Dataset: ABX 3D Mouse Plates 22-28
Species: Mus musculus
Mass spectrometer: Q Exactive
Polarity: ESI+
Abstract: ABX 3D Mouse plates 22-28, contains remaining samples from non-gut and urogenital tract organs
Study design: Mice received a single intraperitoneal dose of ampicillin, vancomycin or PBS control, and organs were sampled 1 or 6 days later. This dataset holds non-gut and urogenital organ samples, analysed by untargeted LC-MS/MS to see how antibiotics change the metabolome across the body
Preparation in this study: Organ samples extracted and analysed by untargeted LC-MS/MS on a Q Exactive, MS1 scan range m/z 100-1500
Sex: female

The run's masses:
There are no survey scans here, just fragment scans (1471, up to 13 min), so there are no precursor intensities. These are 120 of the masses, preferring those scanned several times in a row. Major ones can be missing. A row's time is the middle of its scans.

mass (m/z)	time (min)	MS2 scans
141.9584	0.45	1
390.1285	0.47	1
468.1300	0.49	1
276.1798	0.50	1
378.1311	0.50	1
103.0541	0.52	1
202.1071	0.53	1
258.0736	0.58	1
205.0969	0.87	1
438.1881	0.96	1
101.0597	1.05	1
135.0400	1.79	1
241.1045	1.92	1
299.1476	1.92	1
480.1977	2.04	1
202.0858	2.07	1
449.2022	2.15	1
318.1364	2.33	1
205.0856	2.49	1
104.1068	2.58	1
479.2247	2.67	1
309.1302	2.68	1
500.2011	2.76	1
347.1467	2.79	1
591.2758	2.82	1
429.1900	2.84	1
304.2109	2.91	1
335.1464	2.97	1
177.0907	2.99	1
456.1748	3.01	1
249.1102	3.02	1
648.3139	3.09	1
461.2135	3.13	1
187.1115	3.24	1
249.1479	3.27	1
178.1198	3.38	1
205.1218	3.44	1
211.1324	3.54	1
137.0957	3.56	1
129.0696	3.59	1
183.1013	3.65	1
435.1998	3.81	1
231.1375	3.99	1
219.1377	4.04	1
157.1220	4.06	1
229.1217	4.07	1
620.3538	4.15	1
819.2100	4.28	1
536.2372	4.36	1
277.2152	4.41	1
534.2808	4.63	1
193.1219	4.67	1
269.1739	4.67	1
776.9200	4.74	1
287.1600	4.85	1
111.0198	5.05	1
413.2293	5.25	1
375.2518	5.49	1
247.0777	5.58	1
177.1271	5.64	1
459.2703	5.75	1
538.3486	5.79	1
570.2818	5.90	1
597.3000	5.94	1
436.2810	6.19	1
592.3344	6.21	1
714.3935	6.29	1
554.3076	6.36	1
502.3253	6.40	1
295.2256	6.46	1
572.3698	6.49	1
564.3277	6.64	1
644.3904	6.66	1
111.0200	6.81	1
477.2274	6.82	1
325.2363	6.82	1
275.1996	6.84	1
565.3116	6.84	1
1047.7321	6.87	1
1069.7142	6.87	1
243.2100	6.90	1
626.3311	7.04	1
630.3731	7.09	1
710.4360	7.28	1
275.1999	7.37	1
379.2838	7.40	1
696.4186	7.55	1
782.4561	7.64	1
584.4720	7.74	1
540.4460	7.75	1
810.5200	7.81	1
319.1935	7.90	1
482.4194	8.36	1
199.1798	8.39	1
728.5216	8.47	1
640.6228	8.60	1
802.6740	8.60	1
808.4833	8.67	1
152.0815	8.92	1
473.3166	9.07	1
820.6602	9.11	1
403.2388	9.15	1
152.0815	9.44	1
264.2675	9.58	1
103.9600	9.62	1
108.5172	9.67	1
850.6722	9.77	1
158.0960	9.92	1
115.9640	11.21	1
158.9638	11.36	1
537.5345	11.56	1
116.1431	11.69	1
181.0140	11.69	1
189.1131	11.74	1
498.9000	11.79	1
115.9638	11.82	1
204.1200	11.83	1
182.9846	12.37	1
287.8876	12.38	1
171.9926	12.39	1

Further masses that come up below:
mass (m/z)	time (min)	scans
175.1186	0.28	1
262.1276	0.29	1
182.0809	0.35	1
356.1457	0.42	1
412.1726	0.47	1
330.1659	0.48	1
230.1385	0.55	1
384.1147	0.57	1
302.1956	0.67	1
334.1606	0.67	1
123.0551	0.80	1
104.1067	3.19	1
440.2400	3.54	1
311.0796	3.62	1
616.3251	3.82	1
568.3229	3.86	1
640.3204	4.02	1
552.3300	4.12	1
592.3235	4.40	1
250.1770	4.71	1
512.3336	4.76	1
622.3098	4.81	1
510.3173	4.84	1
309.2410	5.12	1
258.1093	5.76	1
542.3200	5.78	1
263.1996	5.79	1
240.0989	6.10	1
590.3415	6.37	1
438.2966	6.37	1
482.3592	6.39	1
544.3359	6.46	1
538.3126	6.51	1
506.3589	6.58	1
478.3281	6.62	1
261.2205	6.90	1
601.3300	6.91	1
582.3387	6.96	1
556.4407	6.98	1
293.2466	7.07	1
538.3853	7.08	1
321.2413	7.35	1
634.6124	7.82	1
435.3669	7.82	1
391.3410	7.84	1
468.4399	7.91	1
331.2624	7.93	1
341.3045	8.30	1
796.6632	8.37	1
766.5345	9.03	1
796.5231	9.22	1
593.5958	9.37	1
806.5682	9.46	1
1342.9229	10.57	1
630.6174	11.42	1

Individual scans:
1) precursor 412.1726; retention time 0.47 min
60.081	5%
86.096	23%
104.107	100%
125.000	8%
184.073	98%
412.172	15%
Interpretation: Tentatively the lipid LPC 8:2;O2 (C16H30NO9P, [M+H]+). Confidence 0.62.
Assigned peaks: 60.081: C3H10N+ | 86.096: C5H12N+ | 104.107: C5H14NO+ | 125.000: C2H6O4P+ | 184.073: C5H15NO4P+ | 412.172: C16H31NO9P+ precursor

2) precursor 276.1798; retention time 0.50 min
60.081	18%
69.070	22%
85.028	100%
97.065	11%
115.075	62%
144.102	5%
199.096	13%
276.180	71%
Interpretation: [M+H]+ of CAR 6:0;O, C13H25NO5 (rule-based lipid annotation).
Assigned peaks: 60.081: C3H10N+ | 69.070: C5H9+ | 85.028: C4H5O2+ | 97.065: C6H9O+ | 115.075: C6H11O2+ | 144.102: C7H14NO2+ | 199.096: C10H15O4+ | 276.180: C13H26NO5+ precursor

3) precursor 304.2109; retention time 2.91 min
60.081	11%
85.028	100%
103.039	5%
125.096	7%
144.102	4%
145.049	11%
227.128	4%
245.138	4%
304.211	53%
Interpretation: Lipid: CAR 8:0;O (C15H29NO5, [M+H]+).
Assigned peaks: 60.081: C3H10N+ | 85.028: C4H5O2+ | 103.039: C4H7O3+ | 125.096: C8H13O+ | 144.102: C7H14NO2+ | 145.049: C6H9O4+ | 227.128: C12H19O4+ | 245.138: C12H21O5+ loss of C3H9N | 304.211: C15H30NO5+ precursor

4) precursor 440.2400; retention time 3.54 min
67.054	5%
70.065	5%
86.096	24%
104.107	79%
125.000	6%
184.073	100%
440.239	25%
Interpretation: Tentatively the lipid PC 11:0 (C19H38NO8P, [M+H]+). Confidence 0.94.
Assigned peaks: 67.054: C5H7+ | 70.065: C4H8N+ | 86.096: C5H12N+ | 104.107: C5H14NO+ | 125.000: C2H6O4P+ | 184.073: C5H15NO4P+ | 440.239: C19H39NO8P+ precursor

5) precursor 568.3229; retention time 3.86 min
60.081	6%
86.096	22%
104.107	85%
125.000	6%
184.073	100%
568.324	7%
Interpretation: Tentatively the lipid PC 18:1;O2 (C26H50NO10P, [M+H]+). Confidence 0.84.
Assigned peaks: 60.081: C3H10N+ | 86.096: C5H12N+ | 104.107: C5H14NO+ | 125.000: C2H6O4P+ | 184.073: C5H15NO4P+ | 568.324: C26H51NO10P+ precursor

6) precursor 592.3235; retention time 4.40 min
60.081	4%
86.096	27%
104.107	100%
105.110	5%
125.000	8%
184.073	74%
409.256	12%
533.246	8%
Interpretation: [M+H]+ of C28H50NO10P; a weak lead is 2-(prostaglandin H2)-glycero-3-phosphocholine, CCCCCC(O)C=CC1C2CC(OO2)C1CC=CCCCC(=O)OC(CO)COP(=O)([O-])OCC[N+](C)(C)C or something close to it. Confidence 0.51. Likely class: Fatty Acyls.
Assigned peaks: 60.081: C3H10N+ | 86.096: C5H12N+ | 104.107: C5H14NO+ | 125.000: C2H6O4P+ | 184.073: C5H15NO4P+ | 409.256: C23H37O6+
Candidates for C28H50NO10P [M+H]+, with the chance of each: 2-(prostaglandin H2)-glycero-3-phosphocholine, CCCCCC(O)C=CC1C2CC(OO2)C1CC=CCCCC(=O)OC(CO)COP(=O)([O-])OCC[N+](C)(C)C 0.16 | 2-(prostaglandin E2)-glycero-3-phosphocholine, CCCCCC(O)C=CC1C(O)CC(=O)C1CC=CCCCC(=O)OC(CO)COP(=O)([O-])OCC[N+](C)(C)C 0.12 | other 0.72

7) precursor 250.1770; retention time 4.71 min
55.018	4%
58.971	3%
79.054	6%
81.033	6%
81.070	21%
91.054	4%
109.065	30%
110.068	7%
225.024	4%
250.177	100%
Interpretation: [M+Na]+ of C13H25NO2; a weak lead is 13-aminotridec-8-enoic acid, NCCCCC=CCCCCCCC(=O)O or something close to it. Another ion of the same compound would help confirm this. Confidence 0.61.
Assigned peaks: 55.018: C3H3O+ | 79.054: C6H7+ | 81.033: C5H5O+ | 81.070: C6H9+ | 91.054: C7H7+ | 109.065: C7H9O+ | 250.177: C13H25NNaO2+ precursor

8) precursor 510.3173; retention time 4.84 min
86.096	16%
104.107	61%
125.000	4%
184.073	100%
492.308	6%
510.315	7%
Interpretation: Tentatively the lipid LPC 16:1;O (C24H48NO8P, [M+H]+). Confidence 0.95.
Assigned peaks: 86.096: C5H12N+ | 104.107: C5H14NO+ | 125.000: C2H6O4P+ | 184.073: C5H15NO4P+ | 492.308: C24H47NO7P+ loss of H2O | 510.315: C24H49NO8P+ precursor

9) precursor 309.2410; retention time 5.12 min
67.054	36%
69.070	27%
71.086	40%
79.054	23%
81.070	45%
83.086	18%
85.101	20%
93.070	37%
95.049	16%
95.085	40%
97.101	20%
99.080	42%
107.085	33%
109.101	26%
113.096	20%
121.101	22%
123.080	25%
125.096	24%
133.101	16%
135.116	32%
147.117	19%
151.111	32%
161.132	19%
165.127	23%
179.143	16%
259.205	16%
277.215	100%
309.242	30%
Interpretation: Tentatively the lipid FA 18:3;O methyl ester (C19H32O3, [M+H]+). Confidence 0.62.
Assigned peaks: 67.054: C5H7+ | 69.070: C5H9+ | 71.086: C5H11+ | 79.054: C6H7+ | 81.070: C6H9+ | 83.086: C6H11+ | 85.101: C6H13+ | 93.070: C7H9+ | 95.049: C6H7O+ | 95.085: C7H11+ | 97.101: C7H13+ | 99.080: C6H11O+ | 107.085: C8H11+ | 109.101: C8H13+ | 113.096: C7H13O+ | 121.101: C9H13+ | 123.080: C8H11O+ | 125.096: C8H13O+ | 133.101: C10H13+ | 135.116: C10H15+ | 147.117: C11H15+ | 151.111: C10H15O+ | 161.132: C12H17+ | 165.127: C11H17O+ | 179.143: C12H19O+ | 259.205: C18H27O+ | 277.215: C18H29O2+ loss of CH4O | 309.242: C19H33O3+ precursor

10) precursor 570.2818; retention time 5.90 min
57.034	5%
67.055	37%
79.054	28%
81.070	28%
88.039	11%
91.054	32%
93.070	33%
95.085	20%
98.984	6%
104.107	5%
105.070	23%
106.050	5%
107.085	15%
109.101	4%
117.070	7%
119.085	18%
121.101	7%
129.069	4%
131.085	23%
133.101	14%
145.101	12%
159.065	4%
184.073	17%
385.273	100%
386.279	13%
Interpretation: [M+H]+ of C28H44NO9P. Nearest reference: LPS 22:6; the fit is partial.
Assigned peaks: 91.054: C7H7+ | 93.070: C7H9+ | 95.085: C7H11+ | 98.984: H4O4P+ | 105.070: C8H9+ | 106.050: C3H8NO3+ | 107.085: C8H11+ | 109.101: C8H13+ | 117.070: C9H9+ | 119.085: C9H11+ | 121.101: C9H13+ | 129.069: C10H9+ | 131.085: C10H11+ | 133.101: C10H13+ | 145.101: C11H13+ | 385.273: C25H37O3+

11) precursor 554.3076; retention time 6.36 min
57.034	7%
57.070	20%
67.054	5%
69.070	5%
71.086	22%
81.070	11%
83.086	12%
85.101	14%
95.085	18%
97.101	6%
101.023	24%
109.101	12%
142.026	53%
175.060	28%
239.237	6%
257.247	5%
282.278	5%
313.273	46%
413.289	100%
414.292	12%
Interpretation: Likely the lipid PE 20:1;O2 (C25H48NO10P, [M+H]+). Confidence 0.83.
Assigned peaks: 57.034: C3H5O+ | 57.070: C4H9+ | 67.054: C5H7+ | 69.070: C5H9+ | 71.086: C5H11+ | 81.070: C6H9+ | 83.086: C6H11+ | 85.101: C6H13+ | 95.085: C7H11+ | 97.101: C7H13+ | 101.023: C4H5O3+ | 109.101: C8H13+ | 142.026: C2H9NO4P+ | 175.060: C7H11O5+ | 239.237: C16H31O+ | 257.247: C16H33O2+ | 282.278: C18H36NO+ | 313.273: C19H37O3+ | 413.289: C23H41O6+

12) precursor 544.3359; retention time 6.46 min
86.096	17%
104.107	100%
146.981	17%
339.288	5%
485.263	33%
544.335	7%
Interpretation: Lipid LPC 18:1 (C26H52NO7P, [M+Na]+), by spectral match. Double-bond position and branching are not determined. Class: lysophosphatidylcholine.
Assigned peaks: 86.096: C5H12N+ | 104.107: C5H14NO+ | 146.981: C2H5NaO4P+ | 339.288: C21H39O3+ | 485.263: C23H43NaO7P+ loss of C3H9N | 544.335: C26H52NNaO7P+ precursor

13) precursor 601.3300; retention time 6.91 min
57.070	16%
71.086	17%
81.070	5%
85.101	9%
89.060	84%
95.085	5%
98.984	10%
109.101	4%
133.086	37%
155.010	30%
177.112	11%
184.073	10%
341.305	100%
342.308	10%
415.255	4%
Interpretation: Tentatively the lipid LPI 18:0 (C27H53O12P, [M+H]+). Confidence 0.58.
Assigned peaks: 57.070: C4H9+ | 71.086: C5H11+ | 81.070: C6H9+ | 85.101: C6H13+ | 89.060: C4H9O2+ | 95.085: C7H11+ | 98.984: H4O4P+ | 109.101: C8H13+ | 133.086: C6H13O3+ | 155.010: C3H8O5P+ | 177.112: C8H17O4+ | 341.305: C21H41O3+

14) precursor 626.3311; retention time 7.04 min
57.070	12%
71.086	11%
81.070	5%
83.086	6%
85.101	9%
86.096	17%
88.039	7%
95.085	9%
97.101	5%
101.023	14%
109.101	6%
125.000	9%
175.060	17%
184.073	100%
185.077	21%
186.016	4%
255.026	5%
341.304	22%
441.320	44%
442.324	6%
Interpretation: Tentatively the lipid PS 22:1;O2 (C28H52NO12P, [M+H]+). Confidence 0.73.
Assigned peaks: 57.070: C4H9+ | 71.086: C5H11+ | 81.070: C6H9+ | 83.086: C6H11+ | 85.101: C6H13+ | 86.096: C5H12N+ | 88.039: C3H6NO2+ | 95.085: C7H11+ | 97.101: C7H13+ | 101.023: C4H5O3+ | 109.101: C8H13+ | 125.000: C2H6O4P+ | 175.060: C7H11O5+ | 184.073: C5H15NO4P+ | 186.016: C3H9NO6P+ | 255.026: C7H12O8P+ | 341.304: C21H41O3+ | 441.320: C25H45O6+

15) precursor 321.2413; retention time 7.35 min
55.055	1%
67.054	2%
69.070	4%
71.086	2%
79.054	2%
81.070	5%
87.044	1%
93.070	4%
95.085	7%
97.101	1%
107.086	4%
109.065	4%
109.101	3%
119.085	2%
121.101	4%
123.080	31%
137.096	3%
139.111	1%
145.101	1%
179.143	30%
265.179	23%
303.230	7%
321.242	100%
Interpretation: Tentatively the lipid FA 20:4;O (C20H32O3, [M+H]+). Confidence 0.52.
Assigned peaks: 55.055: C4H7+ | 67.054: C5H7+ | 69.070: C5H9+ | 71.086: C5H11+ | 79.054: C6H7+ | 81.070: C6H9+ | 87.044: C4H7O2+ | 93.070: C7H9+ | 95.085: C7H11+ | 97.101: C7H13+ | 107.086: C8H11+ | 109.065: C7H9O+ | 109.101: C8H13+ | 119.085: C9H11+ | 121.101: C9H13+ | 123.080: C8H11O+ | 137.096: C9H13O+ | 139.111: C9H15O+ | 145.101: C11H13+ | 179.143: C12H19O+ | 265.179: C16H25O3+ loss of C4H8 | 303.230: C20H31O2+ loss of H2O | 321.242: C20H33O3+ precursor

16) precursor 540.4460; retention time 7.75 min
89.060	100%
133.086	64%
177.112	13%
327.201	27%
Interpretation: [M+NH4]+ of C28H58O8; a weak lead is CCCCCCCCCCCCCCOCCOCCOCCOCCOCCOCCOCCO or something close to it. Confidence 0.61. Likely class: Organooxygen compounds.
Assigned peaks: 327.201: C14H31O8+

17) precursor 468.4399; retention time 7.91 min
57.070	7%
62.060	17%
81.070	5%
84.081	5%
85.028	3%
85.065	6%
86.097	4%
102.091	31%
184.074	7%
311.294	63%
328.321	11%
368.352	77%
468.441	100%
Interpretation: [M+H]+ of C29H57NO3; probably CCCCCCCCCCCCCCCCCC(=O)OCCN1C(C)(C)CC(O)CC1(C)C or a near isomer. Confidence 0.71. Likely class: Fatty Acyls.
Assigned peaks: 57.070: C4H9+ | 62.060: C2H8NO+ | 81.070: C6H9+ | 84.081: C5H10N+ | 85.028: C4H5O2+ | 85.065: C5H9O+ | 86.097: C5H12N+ | 102.091: C5H12NO+ | 311.294: C20H39O2+ | 328.321: C20H42NO2+ | 368.352: C23H46NO2+ | 468.441: C29H58NO3+ precursor

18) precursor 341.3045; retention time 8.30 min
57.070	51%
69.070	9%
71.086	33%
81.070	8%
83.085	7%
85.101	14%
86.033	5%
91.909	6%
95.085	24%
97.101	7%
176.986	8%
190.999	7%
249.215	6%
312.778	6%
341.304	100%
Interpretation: Likely the lipid MG 18:0 (C21H42O4, [M+H-H2O]+). Confidence 0.77.
Assigned peaks: 57.070: C4H9+ | 69.070: C5H9+ | 71.086: C5H11+ | 81.070: C6H9+ | 83.085: C6H11+ | 85.101: C6H13+ | 95.085: C7H11+ | 97.101: C7H13+ | 341.304: C21H41O3+ precursor

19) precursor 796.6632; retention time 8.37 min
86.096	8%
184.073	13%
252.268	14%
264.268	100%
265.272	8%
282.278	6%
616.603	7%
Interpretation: Level 3: HexCer 18:1;O2/23:1 | C47H89NO8 | [M+H]+.
Assigned peaks: 252.268: C17H34N+ | 264.268: C18H34N+ | 282.278: C18H36NO+ | 616.603: C41H78NO2+

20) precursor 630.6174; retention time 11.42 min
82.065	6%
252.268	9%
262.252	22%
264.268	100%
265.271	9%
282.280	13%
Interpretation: Level 3: Cer 18:1;O2/24:1 | C42H81NO3 | [M+H-H2O]+.
Assigned peaks: 82.065: C5H8N+ | 252.268: C17H34N+ | 262.252: C18H32N+ | 264.268: C18H34N+ | 282.280: C18H36NO+

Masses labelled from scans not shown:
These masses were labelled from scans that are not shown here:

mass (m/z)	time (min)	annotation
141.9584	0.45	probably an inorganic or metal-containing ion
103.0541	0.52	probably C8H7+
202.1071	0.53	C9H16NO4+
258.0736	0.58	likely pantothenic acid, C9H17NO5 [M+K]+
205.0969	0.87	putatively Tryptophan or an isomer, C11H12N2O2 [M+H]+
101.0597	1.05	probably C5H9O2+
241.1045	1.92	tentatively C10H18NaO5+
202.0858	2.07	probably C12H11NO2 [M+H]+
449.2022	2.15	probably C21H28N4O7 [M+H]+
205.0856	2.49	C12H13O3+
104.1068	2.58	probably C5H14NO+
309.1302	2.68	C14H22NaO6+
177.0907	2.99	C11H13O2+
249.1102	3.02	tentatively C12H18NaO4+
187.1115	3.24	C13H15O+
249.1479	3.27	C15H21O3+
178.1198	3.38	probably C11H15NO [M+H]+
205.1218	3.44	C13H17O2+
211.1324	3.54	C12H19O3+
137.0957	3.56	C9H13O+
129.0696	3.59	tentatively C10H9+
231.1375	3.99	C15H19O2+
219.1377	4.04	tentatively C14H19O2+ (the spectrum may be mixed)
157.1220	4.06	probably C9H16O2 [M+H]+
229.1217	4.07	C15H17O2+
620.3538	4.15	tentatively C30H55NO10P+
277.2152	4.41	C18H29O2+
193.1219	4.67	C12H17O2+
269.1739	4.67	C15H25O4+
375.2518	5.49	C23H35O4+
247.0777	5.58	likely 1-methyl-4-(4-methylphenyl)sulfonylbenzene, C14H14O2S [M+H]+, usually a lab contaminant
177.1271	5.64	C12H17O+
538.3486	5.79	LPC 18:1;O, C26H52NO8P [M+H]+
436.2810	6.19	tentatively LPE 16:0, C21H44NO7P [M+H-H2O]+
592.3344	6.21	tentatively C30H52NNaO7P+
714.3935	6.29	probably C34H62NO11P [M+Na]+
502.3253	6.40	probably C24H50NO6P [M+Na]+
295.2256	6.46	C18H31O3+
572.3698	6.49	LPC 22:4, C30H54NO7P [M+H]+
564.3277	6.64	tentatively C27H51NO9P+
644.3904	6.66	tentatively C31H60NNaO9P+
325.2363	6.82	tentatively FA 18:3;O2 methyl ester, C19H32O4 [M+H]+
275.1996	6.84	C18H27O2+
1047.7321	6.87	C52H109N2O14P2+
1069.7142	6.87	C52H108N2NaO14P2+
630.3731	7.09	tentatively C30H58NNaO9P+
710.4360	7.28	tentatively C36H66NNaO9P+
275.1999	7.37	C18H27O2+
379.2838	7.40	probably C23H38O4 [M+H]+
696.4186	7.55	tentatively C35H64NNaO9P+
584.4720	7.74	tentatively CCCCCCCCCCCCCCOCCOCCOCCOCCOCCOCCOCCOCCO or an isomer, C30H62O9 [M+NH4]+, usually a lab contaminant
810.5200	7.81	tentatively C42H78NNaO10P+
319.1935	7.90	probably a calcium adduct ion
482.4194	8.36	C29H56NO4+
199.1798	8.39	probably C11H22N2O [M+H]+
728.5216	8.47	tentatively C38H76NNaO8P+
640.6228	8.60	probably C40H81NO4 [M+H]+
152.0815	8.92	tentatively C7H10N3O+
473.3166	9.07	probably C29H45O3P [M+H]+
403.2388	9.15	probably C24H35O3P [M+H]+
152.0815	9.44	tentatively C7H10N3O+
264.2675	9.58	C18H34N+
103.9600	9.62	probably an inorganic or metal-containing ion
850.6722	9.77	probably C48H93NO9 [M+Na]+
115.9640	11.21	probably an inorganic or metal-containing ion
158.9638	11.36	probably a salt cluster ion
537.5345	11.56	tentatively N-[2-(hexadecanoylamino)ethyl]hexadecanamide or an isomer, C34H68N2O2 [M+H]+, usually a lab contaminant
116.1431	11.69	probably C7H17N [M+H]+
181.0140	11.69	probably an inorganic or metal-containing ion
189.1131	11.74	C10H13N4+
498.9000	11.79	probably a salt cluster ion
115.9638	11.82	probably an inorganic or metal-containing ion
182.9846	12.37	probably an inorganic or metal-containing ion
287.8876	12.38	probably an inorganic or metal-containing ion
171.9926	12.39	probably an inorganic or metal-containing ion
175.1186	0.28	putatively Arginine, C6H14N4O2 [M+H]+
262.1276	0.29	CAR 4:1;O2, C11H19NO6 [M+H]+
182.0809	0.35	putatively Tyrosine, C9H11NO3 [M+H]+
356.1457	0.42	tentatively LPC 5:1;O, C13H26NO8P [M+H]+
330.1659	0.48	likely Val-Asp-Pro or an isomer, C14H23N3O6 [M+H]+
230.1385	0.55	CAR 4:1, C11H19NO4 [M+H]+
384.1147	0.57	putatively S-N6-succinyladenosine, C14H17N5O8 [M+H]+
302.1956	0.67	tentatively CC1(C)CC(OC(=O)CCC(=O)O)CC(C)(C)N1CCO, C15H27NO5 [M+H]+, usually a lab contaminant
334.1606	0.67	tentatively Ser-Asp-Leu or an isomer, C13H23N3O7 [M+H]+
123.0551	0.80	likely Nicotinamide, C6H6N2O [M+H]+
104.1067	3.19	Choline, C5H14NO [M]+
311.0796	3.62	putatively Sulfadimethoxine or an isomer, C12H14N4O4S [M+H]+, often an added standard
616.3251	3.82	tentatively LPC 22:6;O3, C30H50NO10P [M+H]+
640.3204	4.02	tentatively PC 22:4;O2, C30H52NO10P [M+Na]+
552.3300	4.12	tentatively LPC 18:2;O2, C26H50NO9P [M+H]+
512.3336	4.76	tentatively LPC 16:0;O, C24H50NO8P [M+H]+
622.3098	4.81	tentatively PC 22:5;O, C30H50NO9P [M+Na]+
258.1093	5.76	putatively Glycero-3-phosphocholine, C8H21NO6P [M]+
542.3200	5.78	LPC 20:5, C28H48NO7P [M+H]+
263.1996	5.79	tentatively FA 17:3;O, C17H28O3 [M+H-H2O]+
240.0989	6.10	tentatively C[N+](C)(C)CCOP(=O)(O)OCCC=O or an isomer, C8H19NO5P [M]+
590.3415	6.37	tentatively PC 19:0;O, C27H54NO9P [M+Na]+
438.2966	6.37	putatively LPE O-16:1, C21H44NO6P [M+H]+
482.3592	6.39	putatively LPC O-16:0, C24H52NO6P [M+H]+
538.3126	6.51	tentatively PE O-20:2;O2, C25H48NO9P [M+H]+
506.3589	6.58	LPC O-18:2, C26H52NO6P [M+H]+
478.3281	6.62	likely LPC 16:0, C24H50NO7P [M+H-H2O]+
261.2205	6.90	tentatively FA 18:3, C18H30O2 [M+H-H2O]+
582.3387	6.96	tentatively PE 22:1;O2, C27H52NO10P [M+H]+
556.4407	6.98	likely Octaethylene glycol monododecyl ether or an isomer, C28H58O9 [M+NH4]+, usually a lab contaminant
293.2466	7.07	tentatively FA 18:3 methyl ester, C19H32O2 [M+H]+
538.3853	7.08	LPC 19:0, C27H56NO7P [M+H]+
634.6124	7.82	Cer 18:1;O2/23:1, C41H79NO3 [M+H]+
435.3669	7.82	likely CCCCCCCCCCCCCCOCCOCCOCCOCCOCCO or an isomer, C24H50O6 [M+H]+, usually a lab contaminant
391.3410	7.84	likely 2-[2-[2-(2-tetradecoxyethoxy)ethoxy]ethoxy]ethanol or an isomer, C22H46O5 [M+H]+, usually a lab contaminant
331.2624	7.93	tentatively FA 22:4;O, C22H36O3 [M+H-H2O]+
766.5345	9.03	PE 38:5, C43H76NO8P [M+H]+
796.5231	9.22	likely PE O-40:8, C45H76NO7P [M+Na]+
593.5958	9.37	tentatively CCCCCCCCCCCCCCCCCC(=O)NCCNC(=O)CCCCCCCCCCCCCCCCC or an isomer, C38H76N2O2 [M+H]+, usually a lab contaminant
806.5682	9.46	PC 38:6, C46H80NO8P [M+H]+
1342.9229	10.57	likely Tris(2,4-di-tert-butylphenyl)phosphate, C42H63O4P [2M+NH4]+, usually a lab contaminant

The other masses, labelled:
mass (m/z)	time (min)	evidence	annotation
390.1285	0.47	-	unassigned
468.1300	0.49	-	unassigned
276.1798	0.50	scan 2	CAR 6:0;O, C13H25NO5 [M+H]+
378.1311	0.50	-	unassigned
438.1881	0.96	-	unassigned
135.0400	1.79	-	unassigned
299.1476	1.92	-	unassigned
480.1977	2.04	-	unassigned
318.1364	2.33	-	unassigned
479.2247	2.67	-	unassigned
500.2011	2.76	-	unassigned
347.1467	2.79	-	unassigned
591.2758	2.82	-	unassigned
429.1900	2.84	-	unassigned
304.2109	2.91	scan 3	CAR 8:0;O, C15H29NO5 [M+H]+
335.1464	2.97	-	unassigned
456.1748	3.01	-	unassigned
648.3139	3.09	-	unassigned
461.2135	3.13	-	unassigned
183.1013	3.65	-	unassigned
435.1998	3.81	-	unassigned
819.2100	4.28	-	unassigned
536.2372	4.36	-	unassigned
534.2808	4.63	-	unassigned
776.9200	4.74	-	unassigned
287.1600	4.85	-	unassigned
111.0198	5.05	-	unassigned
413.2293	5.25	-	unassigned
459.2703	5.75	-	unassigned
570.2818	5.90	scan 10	tentatively LPS 22:6 or an isomer, C28H44NO9P [M+H]+
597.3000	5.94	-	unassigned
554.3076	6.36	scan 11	likely PE 20:1;O2, C25H48NO10P [M+H]+
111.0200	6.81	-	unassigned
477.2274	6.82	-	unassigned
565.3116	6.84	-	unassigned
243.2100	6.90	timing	probably [M+H-2H2O]+ of the molecule that gives 261.2205 (tentatively FA 18:3)
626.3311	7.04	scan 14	tentatively PS 22:1;O2, C28H52NO12P [M+H]+
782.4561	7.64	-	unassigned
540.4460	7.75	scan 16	tentatively CCCCCCCCCCCCCCOCCOCCOCCOCCOCCOCCOCCO or an isomer, C28H58O8 [M+NH4]+, usually a lab contaminant
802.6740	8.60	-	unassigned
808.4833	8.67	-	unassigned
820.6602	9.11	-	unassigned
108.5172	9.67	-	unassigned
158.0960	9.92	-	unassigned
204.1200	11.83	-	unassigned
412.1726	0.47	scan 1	tentatively LPC 8:2;O2, C16H30NO9P [M+H]+
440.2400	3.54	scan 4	tentatively PC 11:0, C19H38NO8P [M+H]+
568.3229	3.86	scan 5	tentatively PC 18:1;O2, C26H50NO10P [M+H]+
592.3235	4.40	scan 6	tentatively 2-(prostaglandin H2)-glycero-3-phosphocholine or an isomer, C28H50NO10P [M+H]+
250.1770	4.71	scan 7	tentatively 13-aminotridec-8-enoic acid or an isomer, C13H25NO2 [M+Na]+
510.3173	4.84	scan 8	tentatively LPC 16:1;O, C24H48NO8P [M+H]+
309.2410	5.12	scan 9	tentatively FA 18:3;O methyl ester, C19H32O3 [M+H]+
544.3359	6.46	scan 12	putatively LPC 18:1, C26H52NO7P [M+Na]+
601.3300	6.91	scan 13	tentatively LPI 18:0, C27H53O12P [M+H]+
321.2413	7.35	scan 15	tentatively FA 20:4;O, C20H32O3 [M+H]+
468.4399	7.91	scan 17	likely CCCCCCCCCCCCCCCCCC(=O)OCCN1C(C)(C)CC(O)CC1(C)C or an isomer, C29H57NO3 [M+H]+, usually a lab contaminant
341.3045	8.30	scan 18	likely MG 18:0, C21H42O4 [M+H-H2O]+
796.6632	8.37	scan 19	HexCer 18:1;O2/23:1, C47H89NO8 [M+H]+
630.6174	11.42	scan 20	Cer 18:1;O2/24:1, C42H81NO3 [M+H-H2O]+

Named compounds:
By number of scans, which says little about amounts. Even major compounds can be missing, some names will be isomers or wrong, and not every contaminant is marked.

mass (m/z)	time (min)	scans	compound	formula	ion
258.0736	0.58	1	likely pantothenic acid	C9H17NO5	[M+K]+
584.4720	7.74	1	tentatively CCCCCCCCCCCCCCOCCOCCOCCOCCOCCOCCOCCOCCO or an isomer, usually a lab contaminant	C30H62O9	[M+NH4]+
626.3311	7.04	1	tentatively PS 22:1;O2	C28H52NO12P	[M+H]+
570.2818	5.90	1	tentatively LPS 22:6 or an isomer	C28H44NO9P	[M+H]+
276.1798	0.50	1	CAR 6:0;O	C13H25NO5	[M+H]+
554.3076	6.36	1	likely PE 20:1;O2	C25H48NO10P	[M+H]+
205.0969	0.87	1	putatively Tryptophan or an isomer	C11H12N2O2	[M+H]+
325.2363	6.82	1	tentatively FA 18:3;O2 methyl ester	C19H32O4	[M+H]+
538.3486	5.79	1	LPC 18:1;O	C26H52NO8P	[M+H]+
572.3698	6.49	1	LPC 22:4	C30H54NO7P	[M+H]+
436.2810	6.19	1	tentatively LPE 16:0	C21H44NO7P	[M+H-H2O]+
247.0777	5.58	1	likely 1-methyl-4-(4-methylphenyl)sulfonylbenzene, usually a lab contaminant	C14H14O2S	[M+H]+
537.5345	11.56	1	tentatively N-[2-(hexadecanoylamino)ethyl]hexadecanamide or an isomer, usually a lab contaminant	C34H68N2O2	[M+H]+
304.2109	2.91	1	CAR 8:0;O	C15H29NO5	[M+H]+
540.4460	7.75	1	tentatively CCCCCCCCCCCCCCOCCOCCOCCOCCOCCOCCOCCO or an isomer, usually a lab contaminant	C28H58O8	[M+NH4]+
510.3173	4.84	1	tentatively LPC 16:1;O	C24H48NO8P	[M+H]+
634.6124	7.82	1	Cer 18:1;O2/23:1	C41H79NO3	[M+H]+
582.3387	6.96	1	tentatively PE 22:1;O2	C27H52NO10P	[M+H]+
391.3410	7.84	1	likely 2-[2-[2-(2-tetradecoxyethoxy)ethoxy]ethoxy]ethanol or an isomer, usually a lab contaminant	C22H46O5	[M+H]+
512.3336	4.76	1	tentatively LPC 16:0;O	C24H50NO8P	[M+H]+
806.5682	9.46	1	PC 38:6	C46H80NO8P	[M+H]+
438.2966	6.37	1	putatively LPE O-16:1	C21H44NO6P	[M+H]+
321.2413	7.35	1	tentatively FA 20:4;O	C20H32O3	[M+H]+
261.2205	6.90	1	tentatively FA 18:3	C18H30O2	[M+H-H2O]+
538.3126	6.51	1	tentatively PE O-20:2;O2	C25H48NO9P	[M+H]+
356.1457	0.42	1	tentatively LPC 5:1;O	C13H26NO8P	[M+H]+
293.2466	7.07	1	tentatively FA 18:3 methyl ester	C19H32O2	[M+H]+
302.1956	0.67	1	tentatively CC1(C)CC(OC(=O)CCC(=O)O)CC(C)(C)N1CCO, usually a lab contaminant	C15H27NO5	[M+H]+
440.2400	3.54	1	tentatively PC 11:0	C19H38NO8P	[M+H]+
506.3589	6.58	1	LPC O-18:2	C26H52NO6P	[M+H]+
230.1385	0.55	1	CAR 4:1	C11H19NO4	[M+H]+
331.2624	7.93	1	tentatively FA 22:4;O	C22H36O3	[M+H-H2O]+
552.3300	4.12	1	tentatively LPC 18:2;O2	C26H50NO9P	[M+H]+
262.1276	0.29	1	CAR 4:1;O2	C11H19NO6	[M+H]+
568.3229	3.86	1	tentatively PC 18:1;O2	C26H50NO10P	[M+H]+
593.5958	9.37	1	tentatively CCCCCCCCCCCCCCCCCC(=O)NCCNC(=O)CCCCCCCCCCCCCCCCC or an isomer, usually a lab contaminant	C38H76N2O2	[M+H]+
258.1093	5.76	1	putatively Glycero-3-phosphocholine	C8H21NO6P	[M]+
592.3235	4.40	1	tentatively 2-(prostaglandin H2)-glycero-3-phosphocholine or an isomer	C28H50NO10P	[M+H]+
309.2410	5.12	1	tentatively FA 18:3;O methyl ester	C19H32O3	[M+H]+
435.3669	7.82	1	likely CCCCCCCCCCCCCCOCCOCCOCCOCCOCCO or an isomer, usually a lab contaminant	C24H50O6	[M+H]+
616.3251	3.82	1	tentatively LPC 22:6;O3	C30H50NO10P	[M+H]+
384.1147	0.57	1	putatively S-N6-succinyladenosine	C14H17N5O8	[M+H]+
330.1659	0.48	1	likely Val-Asp-Pro or an isomer	C14H23N3O6	[M+H]+
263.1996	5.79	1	tentatively FA 17:3;O	C17H28O3	[M+H-H2O]+
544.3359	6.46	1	putatively LPC 18:1	C26H52NO7P	[M+Na]+
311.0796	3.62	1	putatively Sulfadimethoxine or an isomer, often an added standard	C12H14N4O4S	[M+H]+
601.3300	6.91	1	tentatively LPI 18:0	C27H53O12P	[M+H]+
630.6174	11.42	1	Cer 18:1;O2/24:1	C42H81NO3	[M+H-H2O]+
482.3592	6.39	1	putatively LPC O-16:0	C24H52NO6P	[M+H]+
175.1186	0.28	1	putatively Arginine	C6H14N4O2	[M+H]+
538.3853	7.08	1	LPC 19:0	C27H56NO7P	[M+H]+
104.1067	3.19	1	Choline	C5H14NO	[M]+
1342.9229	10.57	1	likely Tris(2,4-di-tert-butylphenyl)phosphate, usually a lab contaminant	C42H63O4P	[2M+NH4]+
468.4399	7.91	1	likely CCCCCCCCCCCCCCCCCC(=O)OCCN1C(C)(C)CC(O)CC1(C)C or an isomer, usually a lab contaminant	C29H57NO3	[M+H]+
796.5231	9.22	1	likely PE O-40:8	C45H76NO7P	[M+Na]+
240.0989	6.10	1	tentatively C[N+](C)(C)CCOP(=O)(O)OCCC=O or an isomer	C8H19NO5P	[M]+
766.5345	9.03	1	PE 38:5	C43H76NO8P	[M+H]+
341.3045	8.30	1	likely MG 18:0	C21H42O4	[M+H-H2O]+
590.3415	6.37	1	tentatively PC 19:0;O	C27H54NO9P	[M+Na]+
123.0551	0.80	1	likely Nicotinamide	C6H6N2O	[M+H]+
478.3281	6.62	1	likely LPC 16:0	C24H50NO7P	[M+H-H2O]+
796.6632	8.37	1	HexCer 18:1;O2/23:1	C47H89NO8	[M+H]+
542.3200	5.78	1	LPC 20:5	C28H48NO7P	[M+H]+
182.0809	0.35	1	putatively Tyrosine	C9H11NO3	[M+H]+
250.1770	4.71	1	tentatively 13-aminotridec-8-enoic acid or an isomer	C13H25NO2	[M+Na]+
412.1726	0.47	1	tentatively LPC 8:2;O2	C16H30NO9P	[M+H]+
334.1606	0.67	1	tentatively Ser-Asp-Leu or an isomer	C13H23N3O7	[M+H]+
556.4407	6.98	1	likely Octaethylene glycol monododecyl ether or an isomer, usually a lab contaminant	C28H58O9	[M+NH4]+
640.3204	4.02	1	tentatively PC 22:4;O2	C30H52NO10P	[M+Na]+
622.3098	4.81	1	tentatively PC 22:5;O	C30H50NO9P	[M+Na]+